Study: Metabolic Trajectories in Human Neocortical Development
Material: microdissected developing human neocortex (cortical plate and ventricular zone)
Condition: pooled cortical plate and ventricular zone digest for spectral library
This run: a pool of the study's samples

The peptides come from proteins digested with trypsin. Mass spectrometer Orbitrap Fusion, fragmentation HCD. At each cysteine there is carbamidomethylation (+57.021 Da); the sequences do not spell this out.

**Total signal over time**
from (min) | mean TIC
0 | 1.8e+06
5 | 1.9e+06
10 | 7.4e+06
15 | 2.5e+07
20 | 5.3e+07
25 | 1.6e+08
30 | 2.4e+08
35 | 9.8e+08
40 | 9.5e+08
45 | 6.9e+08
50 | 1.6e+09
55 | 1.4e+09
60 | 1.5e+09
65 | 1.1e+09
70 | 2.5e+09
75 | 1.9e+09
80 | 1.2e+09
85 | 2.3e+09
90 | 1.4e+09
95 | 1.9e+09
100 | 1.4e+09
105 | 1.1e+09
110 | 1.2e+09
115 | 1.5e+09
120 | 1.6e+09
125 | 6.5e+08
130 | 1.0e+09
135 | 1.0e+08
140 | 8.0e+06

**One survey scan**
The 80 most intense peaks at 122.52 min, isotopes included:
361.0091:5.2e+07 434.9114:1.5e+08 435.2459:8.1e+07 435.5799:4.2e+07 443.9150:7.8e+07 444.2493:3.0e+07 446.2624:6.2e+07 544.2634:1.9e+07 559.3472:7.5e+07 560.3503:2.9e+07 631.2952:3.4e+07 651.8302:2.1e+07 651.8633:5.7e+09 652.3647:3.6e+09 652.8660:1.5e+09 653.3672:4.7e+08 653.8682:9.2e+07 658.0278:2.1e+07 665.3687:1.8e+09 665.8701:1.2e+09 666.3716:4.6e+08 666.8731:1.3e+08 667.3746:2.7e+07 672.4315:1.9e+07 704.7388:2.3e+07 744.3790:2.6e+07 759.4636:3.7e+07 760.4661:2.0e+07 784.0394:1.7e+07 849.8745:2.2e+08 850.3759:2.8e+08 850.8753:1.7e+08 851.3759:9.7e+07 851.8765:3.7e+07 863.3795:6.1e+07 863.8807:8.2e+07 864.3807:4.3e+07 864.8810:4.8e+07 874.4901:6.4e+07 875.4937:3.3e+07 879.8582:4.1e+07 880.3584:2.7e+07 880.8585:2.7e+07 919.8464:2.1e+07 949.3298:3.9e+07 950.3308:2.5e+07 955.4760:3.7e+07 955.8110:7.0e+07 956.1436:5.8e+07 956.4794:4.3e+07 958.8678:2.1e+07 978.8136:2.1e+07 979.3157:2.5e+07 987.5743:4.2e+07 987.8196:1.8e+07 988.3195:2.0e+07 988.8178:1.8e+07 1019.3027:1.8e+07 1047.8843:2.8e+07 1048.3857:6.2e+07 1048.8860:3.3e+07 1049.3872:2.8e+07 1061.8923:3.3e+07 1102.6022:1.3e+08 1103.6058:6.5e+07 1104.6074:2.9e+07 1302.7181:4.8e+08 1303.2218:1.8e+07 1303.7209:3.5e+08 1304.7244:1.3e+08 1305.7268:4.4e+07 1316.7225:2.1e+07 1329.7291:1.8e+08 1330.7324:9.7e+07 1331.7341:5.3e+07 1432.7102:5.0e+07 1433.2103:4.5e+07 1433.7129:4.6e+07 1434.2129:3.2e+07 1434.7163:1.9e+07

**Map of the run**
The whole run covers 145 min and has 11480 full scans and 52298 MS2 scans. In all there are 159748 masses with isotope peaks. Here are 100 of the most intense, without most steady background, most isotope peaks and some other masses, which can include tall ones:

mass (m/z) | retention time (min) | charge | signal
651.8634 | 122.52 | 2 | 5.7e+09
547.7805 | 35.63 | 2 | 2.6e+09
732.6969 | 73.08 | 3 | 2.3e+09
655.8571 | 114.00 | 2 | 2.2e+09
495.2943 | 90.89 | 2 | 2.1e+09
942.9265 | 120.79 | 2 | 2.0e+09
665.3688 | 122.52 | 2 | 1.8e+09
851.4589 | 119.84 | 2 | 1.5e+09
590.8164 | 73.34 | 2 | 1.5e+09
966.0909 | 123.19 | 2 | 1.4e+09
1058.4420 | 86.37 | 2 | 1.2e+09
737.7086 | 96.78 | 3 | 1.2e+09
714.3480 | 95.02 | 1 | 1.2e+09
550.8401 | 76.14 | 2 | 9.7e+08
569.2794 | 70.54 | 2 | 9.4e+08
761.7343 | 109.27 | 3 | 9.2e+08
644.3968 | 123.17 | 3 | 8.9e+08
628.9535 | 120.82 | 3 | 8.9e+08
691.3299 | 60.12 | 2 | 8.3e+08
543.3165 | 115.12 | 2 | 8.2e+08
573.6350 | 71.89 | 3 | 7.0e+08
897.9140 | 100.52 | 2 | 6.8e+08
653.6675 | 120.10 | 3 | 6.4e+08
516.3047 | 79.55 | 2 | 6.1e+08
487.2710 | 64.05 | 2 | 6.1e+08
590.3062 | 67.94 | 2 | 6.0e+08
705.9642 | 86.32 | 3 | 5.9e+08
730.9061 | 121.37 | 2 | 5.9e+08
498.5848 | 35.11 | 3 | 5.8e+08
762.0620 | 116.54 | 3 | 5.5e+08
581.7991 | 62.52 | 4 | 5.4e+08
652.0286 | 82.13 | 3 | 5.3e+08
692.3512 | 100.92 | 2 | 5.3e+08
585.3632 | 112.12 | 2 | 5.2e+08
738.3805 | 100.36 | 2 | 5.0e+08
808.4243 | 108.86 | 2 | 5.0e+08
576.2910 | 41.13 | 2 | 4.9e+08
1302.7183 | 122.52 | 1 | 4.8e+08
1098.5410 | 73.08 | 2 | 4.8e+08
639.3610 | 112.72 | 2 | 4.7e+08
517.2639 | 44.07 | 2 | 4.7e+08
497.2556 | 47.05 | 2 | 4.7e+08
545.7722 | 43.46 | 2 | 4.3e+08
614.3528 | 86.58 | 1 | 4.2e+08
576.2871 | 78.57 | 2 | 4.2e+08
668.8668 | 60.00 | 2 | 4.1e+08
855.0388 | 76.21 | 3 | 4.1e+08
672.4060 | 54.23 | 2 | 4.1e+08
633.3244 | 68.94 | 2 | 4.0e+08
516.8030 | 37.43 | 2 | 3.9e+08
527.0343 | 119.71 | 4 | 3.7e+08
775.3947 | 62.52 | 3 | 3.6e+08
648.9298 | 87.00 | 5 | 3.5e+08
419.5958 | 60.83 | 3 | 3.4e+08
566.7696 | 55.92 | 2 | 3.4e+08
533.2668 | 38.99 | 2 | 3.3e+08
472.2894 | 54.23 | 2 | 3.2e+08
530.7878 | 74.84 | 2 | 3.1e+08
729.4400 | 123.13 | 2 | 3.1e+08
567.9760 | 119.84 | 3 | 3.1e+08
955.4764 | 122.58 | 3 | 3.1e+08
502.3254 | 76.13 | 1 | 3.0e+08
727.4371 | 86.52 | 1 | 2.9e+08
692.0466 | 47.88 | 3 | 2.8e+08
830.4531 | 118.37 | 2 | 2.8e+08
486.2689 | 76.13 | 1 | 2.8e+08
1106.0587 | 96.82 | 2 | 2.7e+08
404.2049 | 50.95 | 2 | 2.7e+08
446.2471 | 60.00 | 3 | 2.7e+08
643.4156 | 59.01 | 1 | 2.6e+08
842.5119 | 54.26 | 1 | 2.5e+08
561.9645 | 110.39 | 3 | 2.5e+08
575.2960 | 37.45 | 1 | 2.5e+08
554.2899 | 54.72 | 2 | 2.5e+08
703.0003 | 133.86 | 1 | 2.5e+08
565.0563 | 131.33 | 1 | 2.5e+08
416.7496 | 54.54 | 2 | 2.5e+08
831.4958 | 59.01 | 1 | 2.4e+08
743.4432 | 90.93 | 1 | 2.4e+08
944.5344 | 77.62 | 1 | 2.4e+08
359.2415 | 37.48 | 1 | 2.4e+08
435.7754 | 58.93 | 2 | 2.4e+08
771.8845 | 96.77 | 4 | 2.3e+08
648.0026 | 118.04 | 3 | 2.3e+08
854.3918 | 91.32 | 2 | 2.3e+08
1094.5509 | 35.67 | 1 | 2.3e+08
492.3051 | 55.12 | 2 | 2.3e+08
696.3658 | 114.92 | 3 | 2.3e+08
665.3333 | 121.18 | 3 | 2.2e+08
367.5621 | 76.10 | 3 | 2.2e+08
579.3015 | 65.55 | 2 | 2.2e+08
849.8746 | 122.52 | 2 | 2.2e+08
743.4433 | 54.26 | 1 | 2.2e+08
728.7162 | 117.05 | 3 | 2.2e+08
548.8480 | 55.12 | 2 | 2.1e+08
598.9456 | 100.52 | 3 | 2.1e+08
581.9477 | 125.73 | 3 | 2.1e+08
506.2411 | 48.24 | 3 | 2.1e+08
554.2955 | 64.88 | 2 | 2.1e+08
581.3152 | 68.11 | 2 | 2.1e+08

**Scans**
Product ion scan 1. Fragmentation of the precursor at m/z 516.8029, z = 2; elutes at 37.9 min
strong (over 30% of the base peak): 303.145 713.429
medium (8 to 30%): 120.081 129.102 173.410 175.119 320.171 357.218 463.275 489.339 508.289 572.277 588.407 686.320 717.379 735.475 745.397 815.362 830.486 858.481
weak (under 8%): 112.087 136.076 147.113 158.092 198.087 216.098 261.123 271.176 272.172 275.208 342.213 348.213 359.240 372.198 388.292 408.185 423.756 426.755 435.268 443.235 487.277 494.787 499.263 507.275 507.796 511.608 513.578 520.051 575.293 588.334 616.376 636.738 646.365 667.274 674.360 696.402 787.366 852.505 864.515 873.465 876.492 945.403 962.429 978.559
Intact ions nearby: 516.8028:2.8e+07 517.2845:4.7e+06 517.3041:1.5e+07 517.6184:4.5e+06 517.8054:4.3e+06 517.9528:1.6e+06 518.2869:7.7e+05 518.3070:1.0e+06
Top hit: YRPGTVALR
Estimated confidence: 99%
Protein: Histone H3.1 (H3C1, P68431) (or a close relative)
Interpreted peaks:
m/z 112.087: imm R-NH3
m/z 136.076: imm Y
m/z 158.092: y1-NH3
m/z 175.119: y1
m/z 271.176: y2-NH3
m/z 303.145: b2-NH3
m/z 320.171: b2
m/z 342.213: y3-NH3
m/z 348.213: y7-H2O++
m/z 357.218: y7++
m/z 359.240: y3
m/z 426.755: y8-NH3++
m/z 435.268: y8++
m/z 507.796: parent-H2O++
m/z 508.289: parent-NH3++
m/z 575.293: b5
m/z 616.376: y6
m/z 646.365: a6
m/z 674.360: b6
m/z 696.402: y7-NH3
m/z 713.429: y7
m/z 745.397: b7
m/z 830.486: a8
m/z 852.505: y8-NH3
m/z 858.481: b8

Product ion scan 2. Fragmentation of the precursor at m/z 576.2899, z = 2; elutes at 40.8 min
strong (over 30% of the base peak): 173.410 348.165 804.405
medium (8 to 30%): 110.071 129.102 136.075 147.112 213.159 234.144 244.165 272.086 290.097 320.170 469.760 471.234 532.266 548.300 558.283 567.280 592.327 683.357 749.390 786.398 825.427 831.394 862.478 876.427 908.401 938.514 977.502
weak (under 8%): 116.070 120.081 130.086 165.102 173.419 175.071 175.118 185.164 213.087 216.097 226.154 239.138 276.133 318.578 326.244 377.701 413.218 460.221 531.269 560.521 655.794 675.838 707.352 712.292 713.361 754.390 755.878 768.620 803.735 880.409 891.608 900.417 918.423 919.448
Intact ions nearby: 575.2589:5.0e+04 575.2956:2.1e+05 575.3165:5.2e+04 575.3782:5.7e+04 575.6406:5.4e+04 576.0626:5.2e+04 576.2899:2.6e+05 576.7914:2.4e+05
Top hit: (-17.03)-QVHPDTGISSK
Estimated confidence: 99%
Protein: Histone H2B type 1-H (H2BC9, Q93079) (or a close relative)
Interpreted peaks:
m/z 110.071: imm H
m/z 129.102: y1-H2O
m/z 130.086: y1-NH3
m/z 147.112: y1
m/z 234.144: y2
m/z 320.170: a3
m/z 348.165: b3
m/z 471.234: y9++
m/z 567.280: parent-H2O++
m/z 592.327: y6
m/z 707.352: y7
m/z 786.398: y8-H2O
m/z 804.405: y8
m/z 831.394: b8
m/z 900.417: b9-H2O
m/z 918.423: b9

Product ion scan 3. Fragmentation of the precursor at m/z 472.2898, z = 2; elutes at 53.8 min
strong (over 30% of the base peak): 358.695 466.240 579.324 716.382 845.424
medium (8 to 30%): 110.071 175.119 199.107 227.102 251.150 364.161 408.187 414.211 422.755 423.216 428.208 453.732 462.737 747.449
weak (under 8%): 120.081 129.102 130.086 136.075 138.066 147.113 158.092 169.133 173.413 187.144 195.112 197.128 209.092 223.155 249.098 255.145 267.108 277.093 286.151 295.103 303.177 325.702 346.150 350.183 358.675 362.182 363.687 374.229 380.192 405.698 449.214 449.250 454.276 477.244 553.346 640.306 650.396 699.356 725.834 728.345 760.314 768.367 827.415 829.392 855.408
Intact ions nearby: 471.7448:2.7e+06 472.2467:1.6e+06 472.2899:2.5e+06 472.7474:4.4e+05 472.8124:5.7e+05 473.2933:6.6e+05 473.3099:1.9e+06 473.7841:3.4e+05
Top hit: VPPPPPIAR
Estimated confidence: 90%
Protein: Heterogeneous nuclear ribonucleoproteins C1/C2 (HNRNPC, P07910)
Interpreted peaks:
m/z 158.092: y1-NH3
m/z 169.133: a2
m/z 175.119: y1
m/z 197.128: b2
m/z 325.702: y6++
m/z 374.229: y7++
m/z 422.755: y8++
m/z 553.346: y5
m/z 650.396: y6
m/z 747.449: y7

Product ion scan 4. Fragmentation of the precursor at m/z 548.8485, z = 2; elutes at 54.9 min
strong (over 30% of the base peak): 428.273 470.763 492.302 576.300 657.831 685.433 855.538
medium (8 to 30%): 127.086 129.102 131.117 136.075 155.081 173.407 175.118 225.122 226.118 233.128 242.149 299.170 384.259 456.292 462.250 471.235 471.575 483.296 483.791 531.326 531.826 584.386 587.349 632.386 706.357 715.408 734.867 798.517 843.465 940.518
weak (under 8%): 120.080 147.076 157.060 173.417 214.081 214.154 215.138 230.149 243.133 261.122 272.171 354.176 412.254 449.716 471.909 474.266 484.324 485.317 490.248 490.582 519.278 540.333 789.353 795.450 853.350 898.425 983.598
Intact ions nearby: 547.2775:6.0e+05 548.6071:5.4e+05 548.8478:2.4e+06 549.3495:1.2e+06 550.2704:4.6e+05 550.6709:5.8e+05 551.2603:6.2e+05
Top hit: QLGLPTALKR
Estimated confidence: 65%
Alternatives: LQGLPTALKR 20%
Protein: mRNA turnover protein 4 homolog (MRTO4, Q9UKD2), if the peptide is right
Interpreted peaks (top candidate):
m/z 175.118: y1
m/z 214.154: a2
m/z 225.122: b2-NH3
m/z 242.149: b2
m/z 299.170: b3
m/z 384.259: a4
m/z 412.254: b4
m/z 428.273: y8++
m/z 540.333: parent-NH3++
m/z 685.433: y6
m/z 798.517: y7
m/z 855.538: y8

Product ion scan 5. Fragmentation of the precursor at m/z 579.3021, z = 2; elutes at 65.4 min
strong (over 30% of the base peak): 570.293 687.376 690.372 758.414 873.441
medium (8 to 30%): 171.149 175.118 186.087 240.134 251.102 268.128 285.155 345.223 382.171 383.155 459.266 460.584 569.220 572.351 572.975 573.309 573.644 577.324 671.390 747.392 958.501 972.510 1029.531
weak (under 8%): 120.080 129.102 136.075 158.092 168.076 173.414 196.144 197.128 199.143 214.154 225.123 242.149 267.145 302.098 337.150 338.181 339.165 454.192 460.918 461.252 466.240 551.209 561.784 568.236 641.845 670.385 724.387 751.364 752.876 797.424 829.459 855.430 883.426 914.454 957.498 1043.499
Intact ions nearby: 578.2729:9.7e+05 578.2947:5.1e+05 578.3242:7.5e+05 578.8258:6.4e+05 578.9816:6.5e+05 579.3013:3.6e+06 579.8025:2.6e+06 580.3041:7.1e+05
Top hit: QGVDADINGLR
Estimated confidence: 99%
Protein: Keratin, type I cytoskeletal 9 (KRT9, P35527) (or a close relative), a common contaminant
Interpreted peaks:
m/z 158.092: a2
m/z 168.076: b2-H2O
m/z 175.118: y1
m/z 186.087: b2
m/z 267.145: b3-H2O
m/z 268.128: b3-NH3
m/z 285.155: b3
m/z 302.098: internal DAD
m/z 345.223: y3
m/z 382.171: b4-H2O
m/z 383.155: b4-NH3
m/z 454.192: b5-NH3
m/z 459.266: y4
m/z 568.236: b6-H2O
m/z 569.220: b6-NH3
m/z 570.293: parent-H2O++
m/z 572.351: y5
m/z 687.376: y6
m/z 758.414: y7
m/z 855.430: y8-H2O
m/z 873.441: y8
m/z 972.510: y9
m/z 1029.531: y10

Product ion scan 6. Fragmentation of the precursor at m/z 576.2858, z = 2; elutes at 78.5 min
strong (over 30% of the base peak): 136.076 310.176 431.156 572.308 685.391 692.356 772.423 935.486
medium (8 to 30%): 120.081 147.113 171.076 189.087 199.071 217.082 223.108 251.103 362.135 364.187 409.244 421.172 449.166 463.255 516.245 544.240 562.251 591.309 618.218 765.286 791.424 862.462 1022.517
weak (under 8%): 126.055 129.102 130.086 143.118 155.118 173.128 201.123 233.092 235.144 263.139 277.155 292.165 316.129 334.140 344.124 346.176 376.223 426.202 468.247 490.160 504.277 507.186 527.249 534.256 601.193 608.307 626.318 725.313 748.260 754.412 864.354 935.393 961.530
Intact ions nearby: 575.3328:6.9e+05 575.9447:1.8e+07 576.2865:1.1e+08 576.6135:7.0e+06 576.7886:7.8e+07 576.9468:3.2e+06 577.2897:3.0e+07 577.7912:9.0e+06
Top hit: ESYSIYVYK
Estimated confidence: 99%
Protein: Histone H2B type 1-O (H2BC17, P23527) (or a close relative)
Interpreted peaks:
m/z 129.102: y1-H2O
m/z 130.086: y1-NH3
m/z 136.076: imm Y
m/z 147.113: y1
m/z 173.128: internal SI-CO
m/z 189.087: a2
m/z 199.071: b2-H2O
m/z 201.123: internal SI
m/z 217.082: b2
m/z 223.108: internal SY-CO
m/z 233.092: internal SY-H2O
m/z 235.144: internal YV-CO
m/z 251.103: internal SY
m/z 263.139: internal YV
m/z 277.155: internal IY
m/z 292.165: y2-H2O
m/z 310.176: y2
m/z 346.176: internal YSI-H2O
m/z 362.135: b3-H2O
m/z 364.187: internal YSI
m/z 376.223: internal IYV
m/z 409.244: y3
m/z 426.202: internal YVY
m/z 449.166: b4-H2O
m/z 463.255: internal SIYV
m/z 468.247: y7++
m/z 527.249: internal YSIY
m/z 562.251: b5-H2O
m/z 572.308: y4
m/z 685.391: y5
m/z 725.313: b6-H2O
m/z 754.412: y6-H2O
m/z 772.423: y6
m/z 935.486: y7
m/z 1022.517: y8

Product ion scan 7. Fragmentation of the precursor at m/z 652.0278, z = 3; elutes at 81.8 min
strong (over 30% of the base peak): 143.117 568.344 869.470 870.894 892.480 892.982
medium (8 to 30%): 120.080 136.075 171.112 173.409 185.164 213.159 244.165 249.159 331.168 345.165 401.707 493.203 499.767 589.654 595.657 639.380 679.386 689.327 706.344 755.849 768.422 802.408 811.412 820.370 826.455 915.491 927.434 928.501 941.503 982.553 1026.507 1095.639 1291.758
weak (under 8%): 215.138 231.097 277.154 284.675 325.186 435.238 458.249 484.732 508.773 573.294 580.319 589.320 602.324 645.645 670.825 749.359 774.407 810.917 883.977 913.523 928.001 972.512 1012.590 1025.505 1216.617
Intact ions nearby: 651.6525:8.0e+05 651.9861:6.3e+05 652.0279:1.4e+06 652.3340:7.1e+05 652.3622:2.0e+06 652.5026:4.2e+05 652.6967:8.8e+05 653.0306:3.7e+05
Top hit: VAPEEHPVLLTEAPLNPK
Estimated confidence: 98%
Protein: Actin, cytoplasmic 1 (ACTB, P60709) (or a close relative)
Interpreted peaks:
m/z 143.117: a2
m/z 171.112: b2
m/z 244.165: y2
m/z 284.675: y5++
m/z 325.186: internal PLN
m/z 435.238: y8++
m/z 493.203: internal PEEH
m/z 568.344: y5
m/z 639.380: y6
m/z 689.327: internal PEEHPV
m/z 768.422: y7
m/z 869.470: y8
m/z 892.480: y16++
m/z 892.982: y16++ isotope
m/z 928.001: y17++
m/z 928.501: y17++ isotope
m/z 972.512: b9
m/z 982.553: y9
m/z 1095.639: y10
m/z 1291.758: y12

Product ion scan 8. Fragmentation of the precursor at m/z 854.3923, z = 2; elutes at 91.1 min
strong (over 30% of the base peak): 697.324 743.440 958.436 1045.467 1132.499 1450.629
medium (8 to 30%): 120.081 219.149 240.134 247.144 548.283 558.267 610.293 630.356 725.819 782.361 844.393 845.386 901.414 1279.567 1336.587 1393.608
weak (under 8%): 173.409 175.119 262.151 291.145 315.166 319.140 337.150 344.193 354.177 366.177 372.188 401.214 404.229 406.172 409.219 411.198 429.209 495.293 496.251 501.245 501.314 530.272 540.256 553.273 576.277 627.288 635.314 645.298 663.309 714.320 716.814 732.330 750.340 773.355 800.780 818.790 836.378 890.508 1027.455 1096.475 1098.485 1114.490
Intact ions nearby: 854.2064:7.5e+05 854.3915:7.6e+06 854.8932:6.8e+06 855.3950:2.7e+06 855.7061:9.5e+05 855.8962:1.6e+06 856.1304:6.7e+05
Top hit: GSLGGGFSSGGFSGGSFSR
Estimated confidence: 99%
Protein: Keratin, type I cytoskeletal 10 (KRT10, P13645) (or a close relative), a common contaminant
Interpreted peaks:
m/z 120.081: imm F
m/z 175.119: y1
m/z 240.134: b3-H2O
m/z 262.151: y2
m/z 315.166: b4
m/z 319.140: internal GGGF
m/z 344.193: a5
m/z 354.177: b5-H2O
m/z 372.188: b5
m/z 401.214: a6
m/z 409.219: y3
m/z 411.198: b6-H2O
m/z 429.209: b6
m/z 496.251: y4
m/z 548.283: a7
m/z 553.273: y5
m/z 558.267: b7-H2O
m/z 576.277: b7
m/z 610.293: y6
m/z 635.314: a8
m/z 645.298: b8-H2O
m/z 663.309: b8
m/z 697.324: y7
m/z 716.814: y16-H2O++
m/z 725.819: y16++
m/z 732.330: b9-H2O
m/z 750.340: b9
m/z 773.355: y17-H2O++
m/z 782.361: y17++
m/z 844.393: y8
m/z 845.386: parent-H2O++
m/z 901.414: y9
m/z 958.436: y10
m/z 1027.455: y11-H2O
m/z 1045.467: y11
m/z 1098.485: b13
m/z 1114.490: y12-H2O
m/z 1132.499: y12
m/z 1279.567: y13
m/z 1336.587: y14
m/z 1393.608: y15
m/z 1450.629: y16

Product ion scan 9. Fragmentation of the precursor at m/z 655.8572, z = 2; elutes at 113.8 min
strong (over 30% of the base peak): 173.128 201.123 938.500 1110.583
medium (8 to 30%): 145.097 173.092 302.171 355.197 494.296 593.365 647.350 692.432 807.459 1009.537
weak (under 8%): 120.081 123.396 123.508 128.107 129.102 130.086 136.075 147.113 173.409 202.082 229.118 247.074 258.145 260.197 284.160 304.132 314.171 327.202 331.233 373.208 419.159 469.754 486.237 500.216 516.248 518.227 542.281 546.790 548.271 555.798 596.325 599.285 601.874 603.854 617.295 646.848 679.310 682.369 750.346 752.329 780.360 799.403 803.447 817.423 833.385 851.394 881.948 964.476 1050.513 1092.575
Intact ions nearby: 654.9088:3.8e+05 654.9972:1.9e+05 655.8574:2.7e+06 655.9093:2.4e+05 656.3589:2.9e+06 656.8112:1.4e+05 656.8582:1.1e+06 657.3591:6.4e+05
Top hit: TVTAMDVVYALK
Estimated confidence: 99%
Protein: Histone H4 (H4C1, P62805)
Interpreted peaks:
m/z 129.102: y1-H2O
m/z 130.086: y1-NH3
m/z 136.075: imm Y
m/z 145.097: internal TA-CO
m/z 147.113: y1
m/z 173.092: internal TA
m/z 173.128: a2
m/z 201.123: b2
m/z 247.074: internal MD
m/z 260.197: y2
m/z 284.160: b3-H2O
m/z 302.171: b3
m/z 304.132: internal TAM
m/z 314.171: internal DVV
m/z 331.233: y3
m/z 355.197: b4-H2O
m/z 373.208: b4
m/z 419.159: internal TAMD
m/z 469.754: y8++
m/z 486.237: b5-H2O
m/z 494.296: y4
m/z 546.790: y10-H2O++
m/z 555.798: y10++
m/z 593.365: y5
m/z 596.325: y11-H2O++
m/z 646.848: parent-H2O++
m/z 647.350: parent-H2O++ isotope
m/z 692.432: y6
m/z 799.403: b8-H2O
m/z 807.459: y7
m/z 938.500: y8
m/z 1009.537: y9
m/z 1092.575: y10-H2O
m/z 1110.583: y10

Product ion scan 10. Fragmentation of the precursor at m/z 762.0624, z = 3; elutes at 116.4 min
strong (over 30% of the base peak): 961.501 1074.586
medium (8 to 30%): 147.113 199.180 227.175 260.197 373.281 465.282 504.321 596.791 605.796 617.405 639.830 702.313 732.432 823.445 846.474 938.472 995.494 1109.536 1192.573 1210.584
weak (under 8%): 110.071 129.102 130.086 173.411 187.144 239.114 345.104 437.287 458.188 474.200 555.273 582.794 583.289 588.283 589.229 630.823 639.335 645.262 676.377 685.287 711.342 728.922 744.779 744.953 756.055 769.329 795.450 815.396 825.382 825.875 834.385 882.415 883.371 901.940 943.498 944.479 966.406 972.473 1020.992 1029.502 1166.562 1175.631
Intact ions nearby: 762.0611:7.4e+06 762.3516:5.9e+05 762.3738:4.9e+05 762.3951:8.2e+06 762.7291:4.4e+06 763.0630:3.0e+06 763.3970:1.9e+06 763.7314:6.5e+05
Top hit: IITHPNFN(+0.98)GNTLDNDIMLIK
Estimated confidence: 99%
Protein: Trypsin (P00761, Sus scrofa), a common contaminant
Interpreted peaks:
m/z 110.071: imm H
m/z 129.102: y1-H2O
m/z 130.086: y1-NH3
m/z 147.113: y1
m/z 187.144: y3++
m/z 199.180: a2
m/z 227.175: b2
m/z 239.114: internal TH
m/z 260.197: y2
m/z 345.104: internal DND
m/z 373.281: y3
m/z 437.287: a4
m/z 458.188: internal LDND
m/z 465.282: b4
m/z 474.200: internal PNFN(+0.98)
m/z 504.321: y4
m/z 555.273: b10++
m/z 596.791: b11-H2O++
m/z 605.796: b11++
m/z 617.405: y5
m/z 645.262: internal PNFN(+0.98)GN
m/z 676.377: b6
m/z 711.342: b13-NH3++
m/z 732.432: y6
m/z 756.055: parent-H2O+++
m/z 795.450: a7
m/z 823.445: b7
m/z 825.382: b15-H2O++
m/z 825.875: b15-NH3++
m/z 834.385: b15++
m/z 846.474: y7
m/z 882.415: b16-NH3++
m/z 901.940: y16-NH3++
m/z 938.472: b8
m/z 943.498: y8-H2O
m/z 944.479: y8-NH3
m/z 961.501: y8
m/z 995.494: b9
m/z 1020.992: y18-NH3++
m/z 1029.502: y18++
m/z 1074.586: y9
m/z 1109.536: b10
m/z 1175.631: y10
m/z 1192.573: b11-H2O
m/z 1210.584: b11

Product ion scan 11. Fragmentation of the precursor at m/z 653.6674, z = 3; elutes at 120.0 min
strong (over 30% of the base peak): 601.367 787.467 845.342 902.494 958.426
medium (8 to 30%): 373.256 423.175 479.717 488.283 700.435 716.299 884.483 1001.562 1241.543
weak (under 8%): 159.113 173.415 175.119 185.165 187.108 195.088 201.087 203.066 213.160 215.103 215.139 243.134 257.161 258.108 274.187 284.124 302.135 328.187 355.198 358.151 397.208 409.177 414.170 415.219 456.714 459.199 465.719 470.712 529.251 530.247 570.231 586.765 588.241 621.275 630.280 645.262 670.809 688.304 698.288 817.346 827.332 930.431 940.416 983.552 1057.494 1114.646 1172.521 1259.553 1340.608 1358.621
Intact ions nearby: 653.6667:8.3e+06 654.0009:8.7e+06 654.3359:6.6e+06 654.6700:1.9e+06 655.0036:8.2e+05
Top hit: GHYTEGAELVDSVLDVVR
Estimated confidence: 99%
Protein: Tubulin beta-4B chain (TUBB4B, P68371) (or a close relative)
Interpreted peaks:
m/z 159.113: internal SV-CO
m/z 175.119: y1
m/z 185.165: internal LV-CO
m/z 187.108: internal SV
m/z 195.088: b2
m/z 201.087: internal AE
m/z 203.066: internal DS
m/z 213.160: internal LV
m/z 215.103: internal VD
m/z 215.139: internal EL-CO
m/z 243.134: internal EL
m/z 257.161: y2-NH3
m/z 258.108: internal EGA
m/z 274.187: y2
m/z 284.124: internal VDS-H2O
m/z 302.135: internal VDS
m/z 328.187: internal LVD
m/z 358.151: b3
m/z 373.256: y3
m/z 414.170: b8-H2O++
m/z 415.219: internal LVDS
m/z 423.175: b8++
m/z 459.199: b4
m/z 470.712: b9-H2O++
m/z 479.717: b9++
m/z 488.283: y4
m/z 529.251: b10++
m/z 570.231: b5-H2O
m/z 586.765: b11++
m/z 588.241: b5
m/z 601.367: y5
m/z 621.275: b12-H2O++
m/z 630.280: b12++
m/z 645.262: b6
m/z 670.809: b13-H2O++
m/z 688.304: a7
m/z 698.288: b7-H2O
m/z 700.435: y6
m/z 716.299: b7
m/z 787.467: y7
m/z 817.346: a8
m/z 827.332: b8-H2O
m/z 845.342: b8
m/z 884.483: y8-H2O
m/z 902.494: y8
m/z 930.431: a9
m/z 940.416: b9-H2O
m/z 958.426: b9
m/z 983.552: y9-H2O
m/z 1001.562: y9
m/z 1057.494: b10
m/z 1114.646: y10
m/z 1172.521: b11
m/z 1241.543: b12-H2O
m/z 1259.553: b12
m/z 1340.608: b13-H2O
m/z 1358.621: b13

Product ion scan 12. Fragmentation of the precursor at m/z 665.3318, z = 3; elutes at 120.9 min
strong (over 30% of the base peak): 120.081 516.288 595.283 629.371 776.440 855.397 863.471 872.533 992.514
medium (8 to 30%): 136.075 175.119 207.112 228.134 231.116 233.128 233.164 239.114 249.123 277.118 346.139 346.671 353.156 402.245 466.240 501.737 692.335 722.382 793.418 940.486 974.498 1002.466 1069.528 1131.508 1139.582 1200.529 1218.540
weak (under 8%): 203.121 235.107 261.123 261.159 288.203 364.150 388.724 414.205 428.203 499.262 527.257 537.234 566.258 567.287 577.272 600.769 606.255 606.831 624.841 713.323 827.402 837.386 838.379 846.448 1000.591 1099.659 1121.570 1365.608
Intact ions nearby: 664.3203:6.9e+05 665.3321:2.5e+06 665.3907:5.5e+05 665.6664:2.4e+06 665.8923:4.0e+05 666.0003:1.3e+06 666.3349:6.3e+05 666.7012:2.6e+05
Top hit: THNLEPYFESFINNLR
Estimated confidence: 98%
Protein: Keratin, type II cytoskeletal 1 (KRT1, P04264) (or a close relative), a common contaminant
Interpreted peaks:
m/z 120.081: imm F
m/z 136.075: imm Y
m/z 175.119: y1
m/z 207.112: internal SF-CO
m/z 228.134: internal NL
m/z 233.128: internal PY-CO
m/z 233.164: internal FI-CO
m/z 235.107: internal SF
m/z 239.114: b2
m/z 249.123: internal FE-CO
m/z 261.123: internal PY
m/z 261.159: internal FI
m/z 277.118: internal FE
m/z 288.203: y2
m/z 346.139: internal FES-H2O
m/z 346.671: b6++
m/z 353.156: b3
m/z 364.150: internal FES
m/z 388.724: y6++
m/z 402.245: y3
m/z 428.203: b7++
m/z 466.240: b4
m/z 499.262: y4-NH3
m/z 501.737: b8++
m/z 516.288: y4
m/z 537.234: internal EPYF
m/z 566.258: b9++
m/z 567.287: a5
m/z 577.272: b5-H2O
m/z 595.283: b5
m/z 600.769: b10-H2O++
m/z 629.371: y5
m/z 692.335: b6
m/z 776.440: y6
m/z 827.402: a7
m/z 837.386: b7-H2O
m/z 838.379: b7-NH3
m/z 846.448: y7-NH3
m/z 855.397: b7
m/z 863.471: y7
m/z 974.498: y8-H2O
m/z 992.514: y8
m/z 1002.466: b8
m/z 1121.570: y9-H2O
m/z 1131.508: b9
m/z 1139.582: y9
m/z 1200.529: b10-H2O
m/z 1218.540: b10
m/z 1365.608: b11

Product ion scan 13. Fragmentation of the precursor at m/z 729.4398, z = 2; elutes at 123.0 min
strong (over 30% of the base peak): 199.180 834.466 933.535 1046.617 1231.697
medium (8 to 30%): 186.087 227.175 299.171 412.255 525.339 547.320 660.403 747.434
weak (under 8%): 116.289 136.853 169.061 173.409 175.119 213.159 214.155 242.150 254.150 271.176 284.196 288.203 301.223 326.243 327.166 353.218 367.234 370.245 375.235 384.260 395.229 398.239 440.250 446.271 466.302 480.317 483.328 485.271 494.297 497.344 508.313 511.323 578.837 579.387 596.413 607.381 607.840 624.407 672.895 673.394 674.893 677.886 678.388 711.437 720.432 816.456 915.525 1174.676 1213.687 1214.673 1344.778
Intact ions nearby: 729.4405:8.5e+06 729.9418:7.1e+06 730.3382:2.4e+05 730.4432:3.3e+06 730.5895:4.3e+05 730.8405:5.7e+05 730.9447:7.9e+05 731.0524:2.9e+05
Top hit: LIGQIVSSITASLR
Estimated confidence: 99%
Protein: Tubulin alpha-1A chain (TUBA1A, Q71U36) (or a close relative)
Interpreted peaks:
m/z 175.119: y1
m/z 186.087: internal GQ
m/z 199.180: a2
m/z 213.159: internal IV
m/z 214.155: internal QI-CO
m/z 227.175: b2
m/z 242.150: internal QI
m/z 271.176: y2-NH3
m/z 284.196: b3
m/z 288.203: y2
m/z 299.171: internal IGQ
m/z 375.235: y3
m/z 384.260: a4
m/z 395.229: b4-NH3
m/z 398.239: internal GQIV
m/z 412.255: b4
m/z 446.271: y4
m/z 497.344: a5
m/z 508.313: b5-NH3
m/z 525.339: b5
m/z 547.320: y5
m/z 578.837: y11-H2O++
m/z 596.413: a6
m/z 607.381: b6-NH3
m/z 607.840: y12-NH3++
m/z 624.407: b6
m/z 660.403: y6
m/z 672.895: y13++
m/z 673.394: y13++ isotope
m/z 711.437: b7
m/z 720.432: parent-H2O++
m/z 747.434: y7
m/z 816.456: y8-H2O
m/z 834.466: y8
m/z 915.525: y9-H2O
m/z 933.535: y9
m/z 1046.617: y10
m/z 1174.676: y11
m/z 1213.687: y12-H2O
m/z 1214.673: y12-NH3
m/z 1231.697: y12
m/z 1344.778: y13

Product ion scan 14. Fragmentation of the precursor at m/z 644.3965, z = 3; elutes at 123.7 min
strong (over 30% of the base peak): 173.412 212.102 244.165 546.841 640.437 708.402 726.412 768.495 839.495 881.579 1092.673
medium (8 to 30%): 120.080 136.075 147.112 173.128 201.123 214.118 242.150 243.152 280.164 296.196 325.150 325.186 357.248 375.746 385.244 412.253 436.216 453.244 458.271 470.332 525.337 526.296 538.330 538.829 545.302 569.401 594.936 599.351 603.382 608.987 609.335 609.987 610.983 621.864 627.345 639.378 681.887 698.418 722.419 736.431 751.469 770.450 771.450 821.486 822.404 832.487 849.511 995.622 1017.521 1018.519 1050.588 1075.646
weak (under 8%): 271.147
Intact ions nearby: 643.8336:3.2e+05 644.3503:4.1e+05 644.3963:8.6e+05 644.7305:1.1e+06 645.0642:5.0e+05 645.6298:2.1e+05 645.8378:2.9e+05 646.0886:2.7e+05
Top hit: VTIAQGGVLPNIQAVLLPK
Estimated confidence: 99%
Protein: Histone H2A type 1-D (H2AC7, P20671) (or a close relative)
Interpreted peaks:
m/z 147.112: y1
m/z 173.128: a2
m/z 201.123: b2
m/z 212.102: internal PN
m/z 214.118: internal GGV
m/z 242.150: internal IQ
m/z 244.165: y2
m/z 296.196: b3-H2O
m/z 325.186: internal LPN
m/z 357.248: y3
m/z 385.244: b4
m/z 412.253: internal IQAV
m/z 453.244: internal PNIQ
m/z 470.332: y4
m/z 538.330: y10-NH3++
m/z 538.829: y10-NH3++ isotope
m/z 546.841: y10++
m/z 569.401: y5
m/z 599.351: a7
m/z 603.382: y11++
m/z 609.335: b7-H2O
m/z 627.345: b7
m/z 640.437: y6
m/z 698.418: a8
m/z 708.402: b8-H2O
m/z 726.412: b8
m/z 751.469: y7-NH3
m/z 768.495: y7
m/z 821.486: b9-H2O
m/z 839.495: b9
m/z 881.579: y8
m/z 995.622: y9
m/z 1050.588: b11
m/z 1075.646: y10-NH3
m/z 1092.673: y10

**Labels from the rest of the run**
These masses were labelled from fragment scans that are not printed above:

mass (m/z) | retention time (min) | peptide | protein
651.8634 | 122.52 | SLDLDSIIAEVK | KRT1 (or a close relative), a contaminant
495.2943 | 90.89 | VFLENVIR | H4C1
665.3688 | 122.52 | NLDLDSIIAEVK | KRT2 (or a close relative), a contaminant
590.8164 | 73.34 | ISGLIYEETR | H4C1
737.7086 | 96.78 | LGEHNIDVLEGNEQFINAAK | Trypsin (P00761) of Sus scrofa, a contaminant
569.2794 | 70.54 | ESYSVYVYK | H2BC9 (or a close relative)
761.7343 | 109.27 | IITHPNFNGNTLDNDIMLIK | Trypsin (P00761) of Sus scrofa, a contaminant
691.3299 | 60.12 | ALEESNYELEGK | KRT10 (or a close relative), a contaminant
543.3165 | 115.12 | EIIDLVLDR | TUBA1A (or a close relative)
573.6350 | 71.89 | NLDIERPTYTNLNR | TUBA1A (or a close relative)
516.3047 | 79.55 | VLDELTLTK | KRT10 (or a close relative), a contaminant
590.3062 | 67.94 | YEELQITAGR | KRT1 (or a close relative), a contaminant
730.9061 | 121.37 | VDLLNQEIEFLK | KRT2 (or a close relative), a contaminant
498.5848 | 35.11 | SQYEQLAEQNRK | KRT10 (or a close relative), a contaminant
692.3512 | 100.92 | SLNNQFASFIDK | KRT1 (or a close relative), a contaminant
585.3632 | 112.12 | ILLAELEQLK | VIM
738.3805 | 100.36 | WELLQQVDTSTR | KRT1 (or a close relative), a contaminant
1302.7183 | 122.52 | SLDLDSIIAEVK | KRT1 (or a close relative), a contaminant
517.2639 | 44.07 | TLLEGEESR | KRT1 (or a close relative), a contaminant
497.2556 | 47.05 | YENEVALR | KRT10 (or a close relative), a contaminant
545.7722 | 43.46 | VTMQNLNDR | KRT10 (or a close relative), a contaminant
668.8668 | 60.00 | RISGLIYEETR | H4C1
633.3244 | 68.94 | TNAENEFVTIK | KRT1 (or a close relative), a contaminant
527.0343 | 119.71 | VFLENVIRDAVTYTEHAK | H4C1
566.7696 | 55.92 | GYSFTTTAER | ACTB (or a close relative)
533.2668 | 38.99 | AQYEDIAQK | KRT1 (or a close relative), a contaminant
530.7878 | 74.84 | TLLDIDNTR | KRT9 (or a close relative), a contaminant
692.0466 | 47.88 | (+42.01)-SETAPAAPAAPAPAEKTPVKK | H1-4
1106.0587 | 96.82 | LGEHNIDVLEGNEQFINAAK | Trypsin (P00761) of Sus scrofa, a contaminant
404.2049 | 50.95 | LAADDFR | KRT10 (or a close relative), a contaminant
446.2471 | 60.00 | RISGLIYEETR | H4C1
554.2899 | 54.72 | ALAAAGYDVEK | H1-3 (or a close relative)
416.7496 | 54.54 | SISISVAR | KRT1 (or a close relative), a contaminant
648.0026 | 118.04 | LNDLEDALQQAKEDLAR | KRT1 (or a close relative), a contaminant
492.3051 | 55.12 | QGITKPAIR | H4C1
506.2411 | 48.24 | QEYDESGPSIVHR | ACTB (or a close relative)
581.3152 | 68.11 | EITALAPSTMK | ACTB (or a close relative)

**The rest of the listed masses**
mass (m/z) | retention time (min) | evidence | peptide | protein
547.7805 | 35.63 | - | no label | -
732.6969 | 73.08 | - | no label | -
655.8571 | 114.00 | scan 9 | TVTAMDVVYALK | H4C1
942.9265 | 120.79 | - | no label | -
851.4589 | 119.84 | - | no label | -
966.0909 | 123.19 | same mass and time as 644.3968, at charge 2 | VTIAQGGVLPNIQAVLLPK | H2AC7 (or a close relative)
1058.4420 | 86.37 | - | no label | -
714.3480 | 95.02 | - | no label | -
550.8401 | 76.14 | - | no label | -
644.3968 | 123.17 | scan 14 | VTIAQGGVLPNIQAVLLPK | H2AC7 (or a close relative)
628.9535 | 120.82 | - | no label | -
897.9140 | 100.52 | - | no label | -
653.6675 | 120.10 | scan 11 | GHYTEGAELVDSVLDVVR | TUBB4B (or a close relative)
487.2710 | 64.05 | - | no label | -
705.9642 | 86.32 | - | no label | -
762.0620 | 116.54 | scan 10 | IITHPNFN(+0.98)GNTLDNDIMLIK | Trypsin (P00761) of Sus scrofa, a contaminant
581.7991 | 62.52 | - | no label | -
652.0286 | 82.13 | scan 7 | VAPEEHPVLLTEAPLNPK | ACTB (or a close relative)
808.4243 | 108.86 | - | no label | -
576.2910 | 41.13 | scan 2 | (-17.03)-QVHPDTGISSK | H2BC9 (or a close relative)
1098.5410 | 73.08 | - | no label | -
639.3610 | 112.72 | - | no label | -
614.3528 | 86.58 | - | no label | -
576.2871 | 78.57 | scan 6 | ESYSIYVYK | H2BC17 (or a close relative)
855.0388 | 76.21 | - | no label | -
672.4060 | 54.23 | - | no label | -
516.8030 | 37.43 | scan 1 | YRPGTVALR | H3C1 (or a close relative)
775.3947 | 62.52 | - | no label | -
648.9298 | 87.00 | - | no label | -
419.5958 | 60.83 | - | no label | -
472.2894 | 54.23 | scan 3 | VPPPPPIAR | HNRNPC
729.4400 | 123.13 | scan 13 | LIGQIVSSITASLR | TUBA1A (or a close relative)
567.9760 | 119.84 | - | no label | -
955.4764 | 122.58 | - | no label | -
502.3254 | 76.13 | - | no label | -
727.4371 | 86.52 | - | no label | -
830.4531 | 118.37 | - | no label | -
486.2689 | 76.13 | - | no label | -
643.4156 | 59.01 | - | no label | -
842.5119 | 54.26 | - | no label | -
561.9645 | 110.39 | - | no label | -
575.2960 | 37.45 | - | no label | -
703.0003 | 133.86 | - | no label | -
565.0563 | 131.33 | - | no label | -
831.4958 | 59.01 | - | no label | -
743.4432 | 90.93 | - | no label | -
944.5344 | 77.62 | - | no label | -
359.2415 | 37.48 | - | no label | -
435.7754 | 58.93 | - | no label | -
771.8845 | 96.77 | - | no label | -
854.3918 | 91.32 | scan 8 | GSLGGGFSSGGFSGGSFSR | KRT10 (or a close relative), a contaminant
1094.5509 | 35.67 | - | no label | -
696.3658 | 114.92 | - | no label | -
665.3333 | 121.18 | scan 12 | THNLEPYFESFINNLR | KRT1 (or a close relative), a contaminant
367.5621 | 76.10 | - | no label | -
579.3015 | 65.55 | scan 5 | QGVDADINGLR | KRT9 (or a close relative), a contaminant
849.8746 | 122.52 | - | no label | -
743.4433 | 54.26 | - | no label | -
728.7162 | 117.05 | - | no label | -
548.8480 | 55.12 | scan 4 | QLGLPTALKR (uncertain) | MRTO4, if the peptide is right
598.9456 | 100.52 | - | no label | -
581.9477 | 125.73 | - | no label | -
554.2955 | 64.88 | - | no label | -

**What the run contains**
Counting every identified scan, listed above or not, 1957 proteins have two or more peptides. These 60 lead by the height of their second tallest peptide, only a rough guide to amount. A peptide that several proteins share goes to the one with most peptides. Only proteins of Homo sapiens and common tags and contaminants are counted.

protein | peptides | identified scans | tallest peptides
Histone H4 (H4C1, P62805) | 43 | 213 | 2.2e+09 2.1e+09 1.5e+09
Trypsin (P00761, Sus scrofa), a common contaminant | 15 | 85 | 1.7e+09 1.2e+09 9.2e+08
Keratin, type II cytoskeletal 2 epidermal (KRT2, P35908), a common contaminant | 93 | 252 | 1.8e+09 9.8e+08 5.9e+08
Histone H2B type 1-H (H2BC9, Q93079) (or a close relative) | 23 | 107 | 1.5e+09 9.4e+08 6.1e+08
Histone H2A type 1-D (H2AC7, P20671) (or a close relative) | 31 | 102 | 1.6e+09 8.9e+08 3.6e+08
Tubulin alpha-1A chain (TUBA1A, Q71U36) (or a close relative) | 58 | 229 | 8.2e+08 7.0e+08 4.0e+08
Tubulin beta-4B chain (TUBB4B, P68371) | 61 | 294 | 7.2e+08 6.4e+08 3.4e+08
Keratin, type I cytoskeletal 10 (KRT10, P13645), a common contaminant | 71 | 273 | 8.3e+08 6.1e+08 5.8e+08
Keratin, type II cytoskeletal 1 (KRT1, P04264), a common contaminant | 75 | 314 | 5.7e+09 6.0e+08 5.3e+08
Histone H1.3 (H1-3, P16402) | 21 | 63 | 8.0e+08 4.3e+08 2.5e+08
Histone H3.1 (H3C1, P68431) | 20 | 51 | 8.7e+08 3.9e+08 1.8e+08
Actin, cytoplasmic 1 (ACTB, P60709) | 44 | 203 | 5.3e+08 3.4e+08 2.2e+08
Keratin, type I cytoskeletal 9 (KRT9, P35527), a common contaminant | 69 | 253 | 3.1e+08 2.2e+08 1.3e+08
Histone H1.5 (H1-5, P16401) | 34 | 80 | 2.6e+08 1.9e+08 8.4e+07
Vimentin (VIM, P08670) | 73 | 228 | 5.2e+08 1.7e+08 1.7e+08
Heterogeneous nuclear ribonucleoproteins A2/B1 (HNRNPA2B1, P22626) | 45 | 142 | 2.0e+08 1.2e+08 8.0e+07
Heterogeneous nuclear ribonucleoprotein A1 (HNRNPA1, P09651) | 48 | 111 | 1.3e+08 1.2e+08 8.7e+07
Tubulin beta chain (TUBB, P07437) | 7 | 27 | 1.3e+08 1.2e+08 6.4e+07
Ubiquitin-ribosomal protein eL40 fusion protein (UBA52, P62987) (or a close relative) | 14 | 55 | 2.0e+08 1.1e+08 6.5e+07
Tubulin beta-2A chain (TUBB2A, Q13885) | 10 | 90 | 1.7e+08 9.9e+07 8.3e+07
Heterogeneous nuclear ribonucleoproteins C1/C2 (HNRNPC, P07910) | 24 | 59 | 3.2e+08 9.6e+07 6.7e+07
Elongation factor 1-alpha 1 (EEF1A1, P68104) (or a close relative) | 35 | 75 | 1.4e+08 8.1e+07 7.1e+07
Keratin, type I cytoskeletal 14 (KRT14, P02533), a common contaminant | 39 | 80 | 7.0e+07 6.5e+07 3.6e+07
Glyceraldehyde-3-phosphate dehydrogenase (GAPDH, P04406) | 31 | 97 | 8.0e+07 6.3e+07 5.6e+07
Histone H1.4 (H1-4, P10412) | 3 | 7 | 2.8e+08 6.2e+07 1.8e+07
Heterogeneous nuclear ribonucleoprotein A3 (HNRNPA3, P51991) | 42 | 104 | 1.4e+08 6.1e+07 1.5e+07
Albumin (ALB, P02769, Bos taurus), a common contaminant | 52 | 96 | 7.1e+07 5.9e+07 5.5e+07
Heat shock protein HSP 90-alpha (HSP90AA1, P07900) | 44 | 84 | 7.2e+07 5.8e+07 2.4e+07
Heat shock cognate 71 kDa protein (HSPA8, P11142) | 43 | 96 | 6.0e+07 5.7e+07 2.8e+07
Tubulin beta-3 chain (TUBB3, Q13509) | 20 | 54 | 1.0e+08 5.4e+07 3.9e+07
Keratin, type II cytoskeletal 5 (KRT5, P13647), a common contaminant | 35 | 64 | 6.6e+07 5.2e+07 3.9e+07
Creatine kinase B-type (CKB, P12277) | 35 | 112 | 7.1e+07 5.1e+07 3.9e+07
Heterogeneous nuclear ribonucleoprotein U (HNRNPU, Q00839) | 57 | 92 | 5.1e+07 4.6e+07 3.3e+07
Dihydropyrimidinase-related protein 1 (CRMP1, Q14194) | 38 | 77 | 8.9e+07 4.6e+07 2.4e+07
Heterogeneous nuclear ribonucleoprotein K (HNRNPK, P61978) | 40 | 87 | 1.4e+08 4.4e+07 4.1e+07
Dihydropyrimidinase-related protein 2 (DPYSL2, Q16555) | 26 | 62 | 5.9e+07 4.3e+07 3.5e+07
Cofilin-1 (CFL1, P23528) | 15 | 25 | 4.3e+07 4.1e+07 3.5e+07
Histone H1.10 (H1-10, Q92522) | 18 | 35 | 4.2e+07 4.0e+07 1.4e+07
Hemoglobin subunit alpha (HBA1, P69905) | 9 | 18 | 4.8e+07 4.0e+07 1.0e+07
Heterogeneous nuclear ribonucleoprotein R (HNRNPR, O43390) | 35 | 50 | 4.7e+07 3.7e+07 3.0e+07
Histone H1.2 (H1-2, P16403) | 3 | 6 | 7.6e+07 3.7e+07 4.3e+06
Peptidyl-prolyl cis-trans isomerase A (PPIA, P62937) | 16 | 40 | 4.8e+07 3.6e+07 2.9e+07
Alpha-enolase (ENO1, P06733) | 30 | 56 | 4.1e+07 3.5e+07 3.1e+07
High mobility group protein B1 (HMGB1, P09429) | 19 | 48 | 3.9e+07 3.4e+07 2.9e+07
Fatty acid-binding protein, brain (FABP7, O15540) | 13 | 44 | 5.5e+07 3.2e+07 2.8e+07
Splicing factor, proline- and glutamine-rich (SFPQ, P23246) | 43 | 97 | 3.5e+07 3.1e+07 3.0e+07
RNA-binding motif protein, X chromosome (RBMX, P38159) | 26 | 46 | 5.3e+07 3.1e+07 1.9e+07
Histone H2B type 1-O (H2BC17, P23527) (or a close relative) | 5 | 22 | 4.2e+08 3.1e+07 8.6e+06
Hemoglobin subunit gamma-2 (HBG2, P69892) | 15 | 32 | 4.6e+07 2.9e+07 2.8e+07
Microtubule-associated protein 1B (MAP1B, P46821) | 98 | 162 | 2.8e+07 2.7e+07 2.5e+07
Nucleophosmin (NPM1, P06748) | 14 | 29 | 3.0e+07 2.6e+07 9.2e+06
Malate dehydrogenase, mitochondrial (MDH2, P40926) | 14 | 22 | 4.2e+07 2.6e+07 1.9e+07
Tubulin beta-2B chain (TUBB2B, Q9BVA1) | 2 | 9 | 1.2e+08 2.6e+07
Heterogeneous nuclear ribonucleoprotein D0 (HNRNPD, Q14103) | 25 | 54 | 7.6e+07 2.5e+07 1.7e+07
Interleukin enhancer-binding factor 2 (ILF2, Q12905) | 23 | 40 | 3.2e+07 2.5e+07 1.8e+07
Eukaryotic initiation factor 4A-I (EIF4A1, P60842) | 25 | 35 | 3.5e+07 2.5e+07 1.5e+07
Triosephosphate isomerase (TPI1, P60174) | 16 | 31 | 2.7e+07 2.5e+07 2.2e+07
Small nuclear ribonucleoprotein Sm D3 (SNRPD3, P62318) | 5 | 8 | 3.3e+07 2.5e+07 3.7e+06
Heterogeneous nuclear ribonucleoprotein M (HNRNPM, P52272) | 43 | 88 | 3.0e+07 2.4e+07 2.4e+07
Pyruvate kinase PKM (PKM, P14618) | 35 | 58 | 6.8e+07 2.4e+07 1.3e+07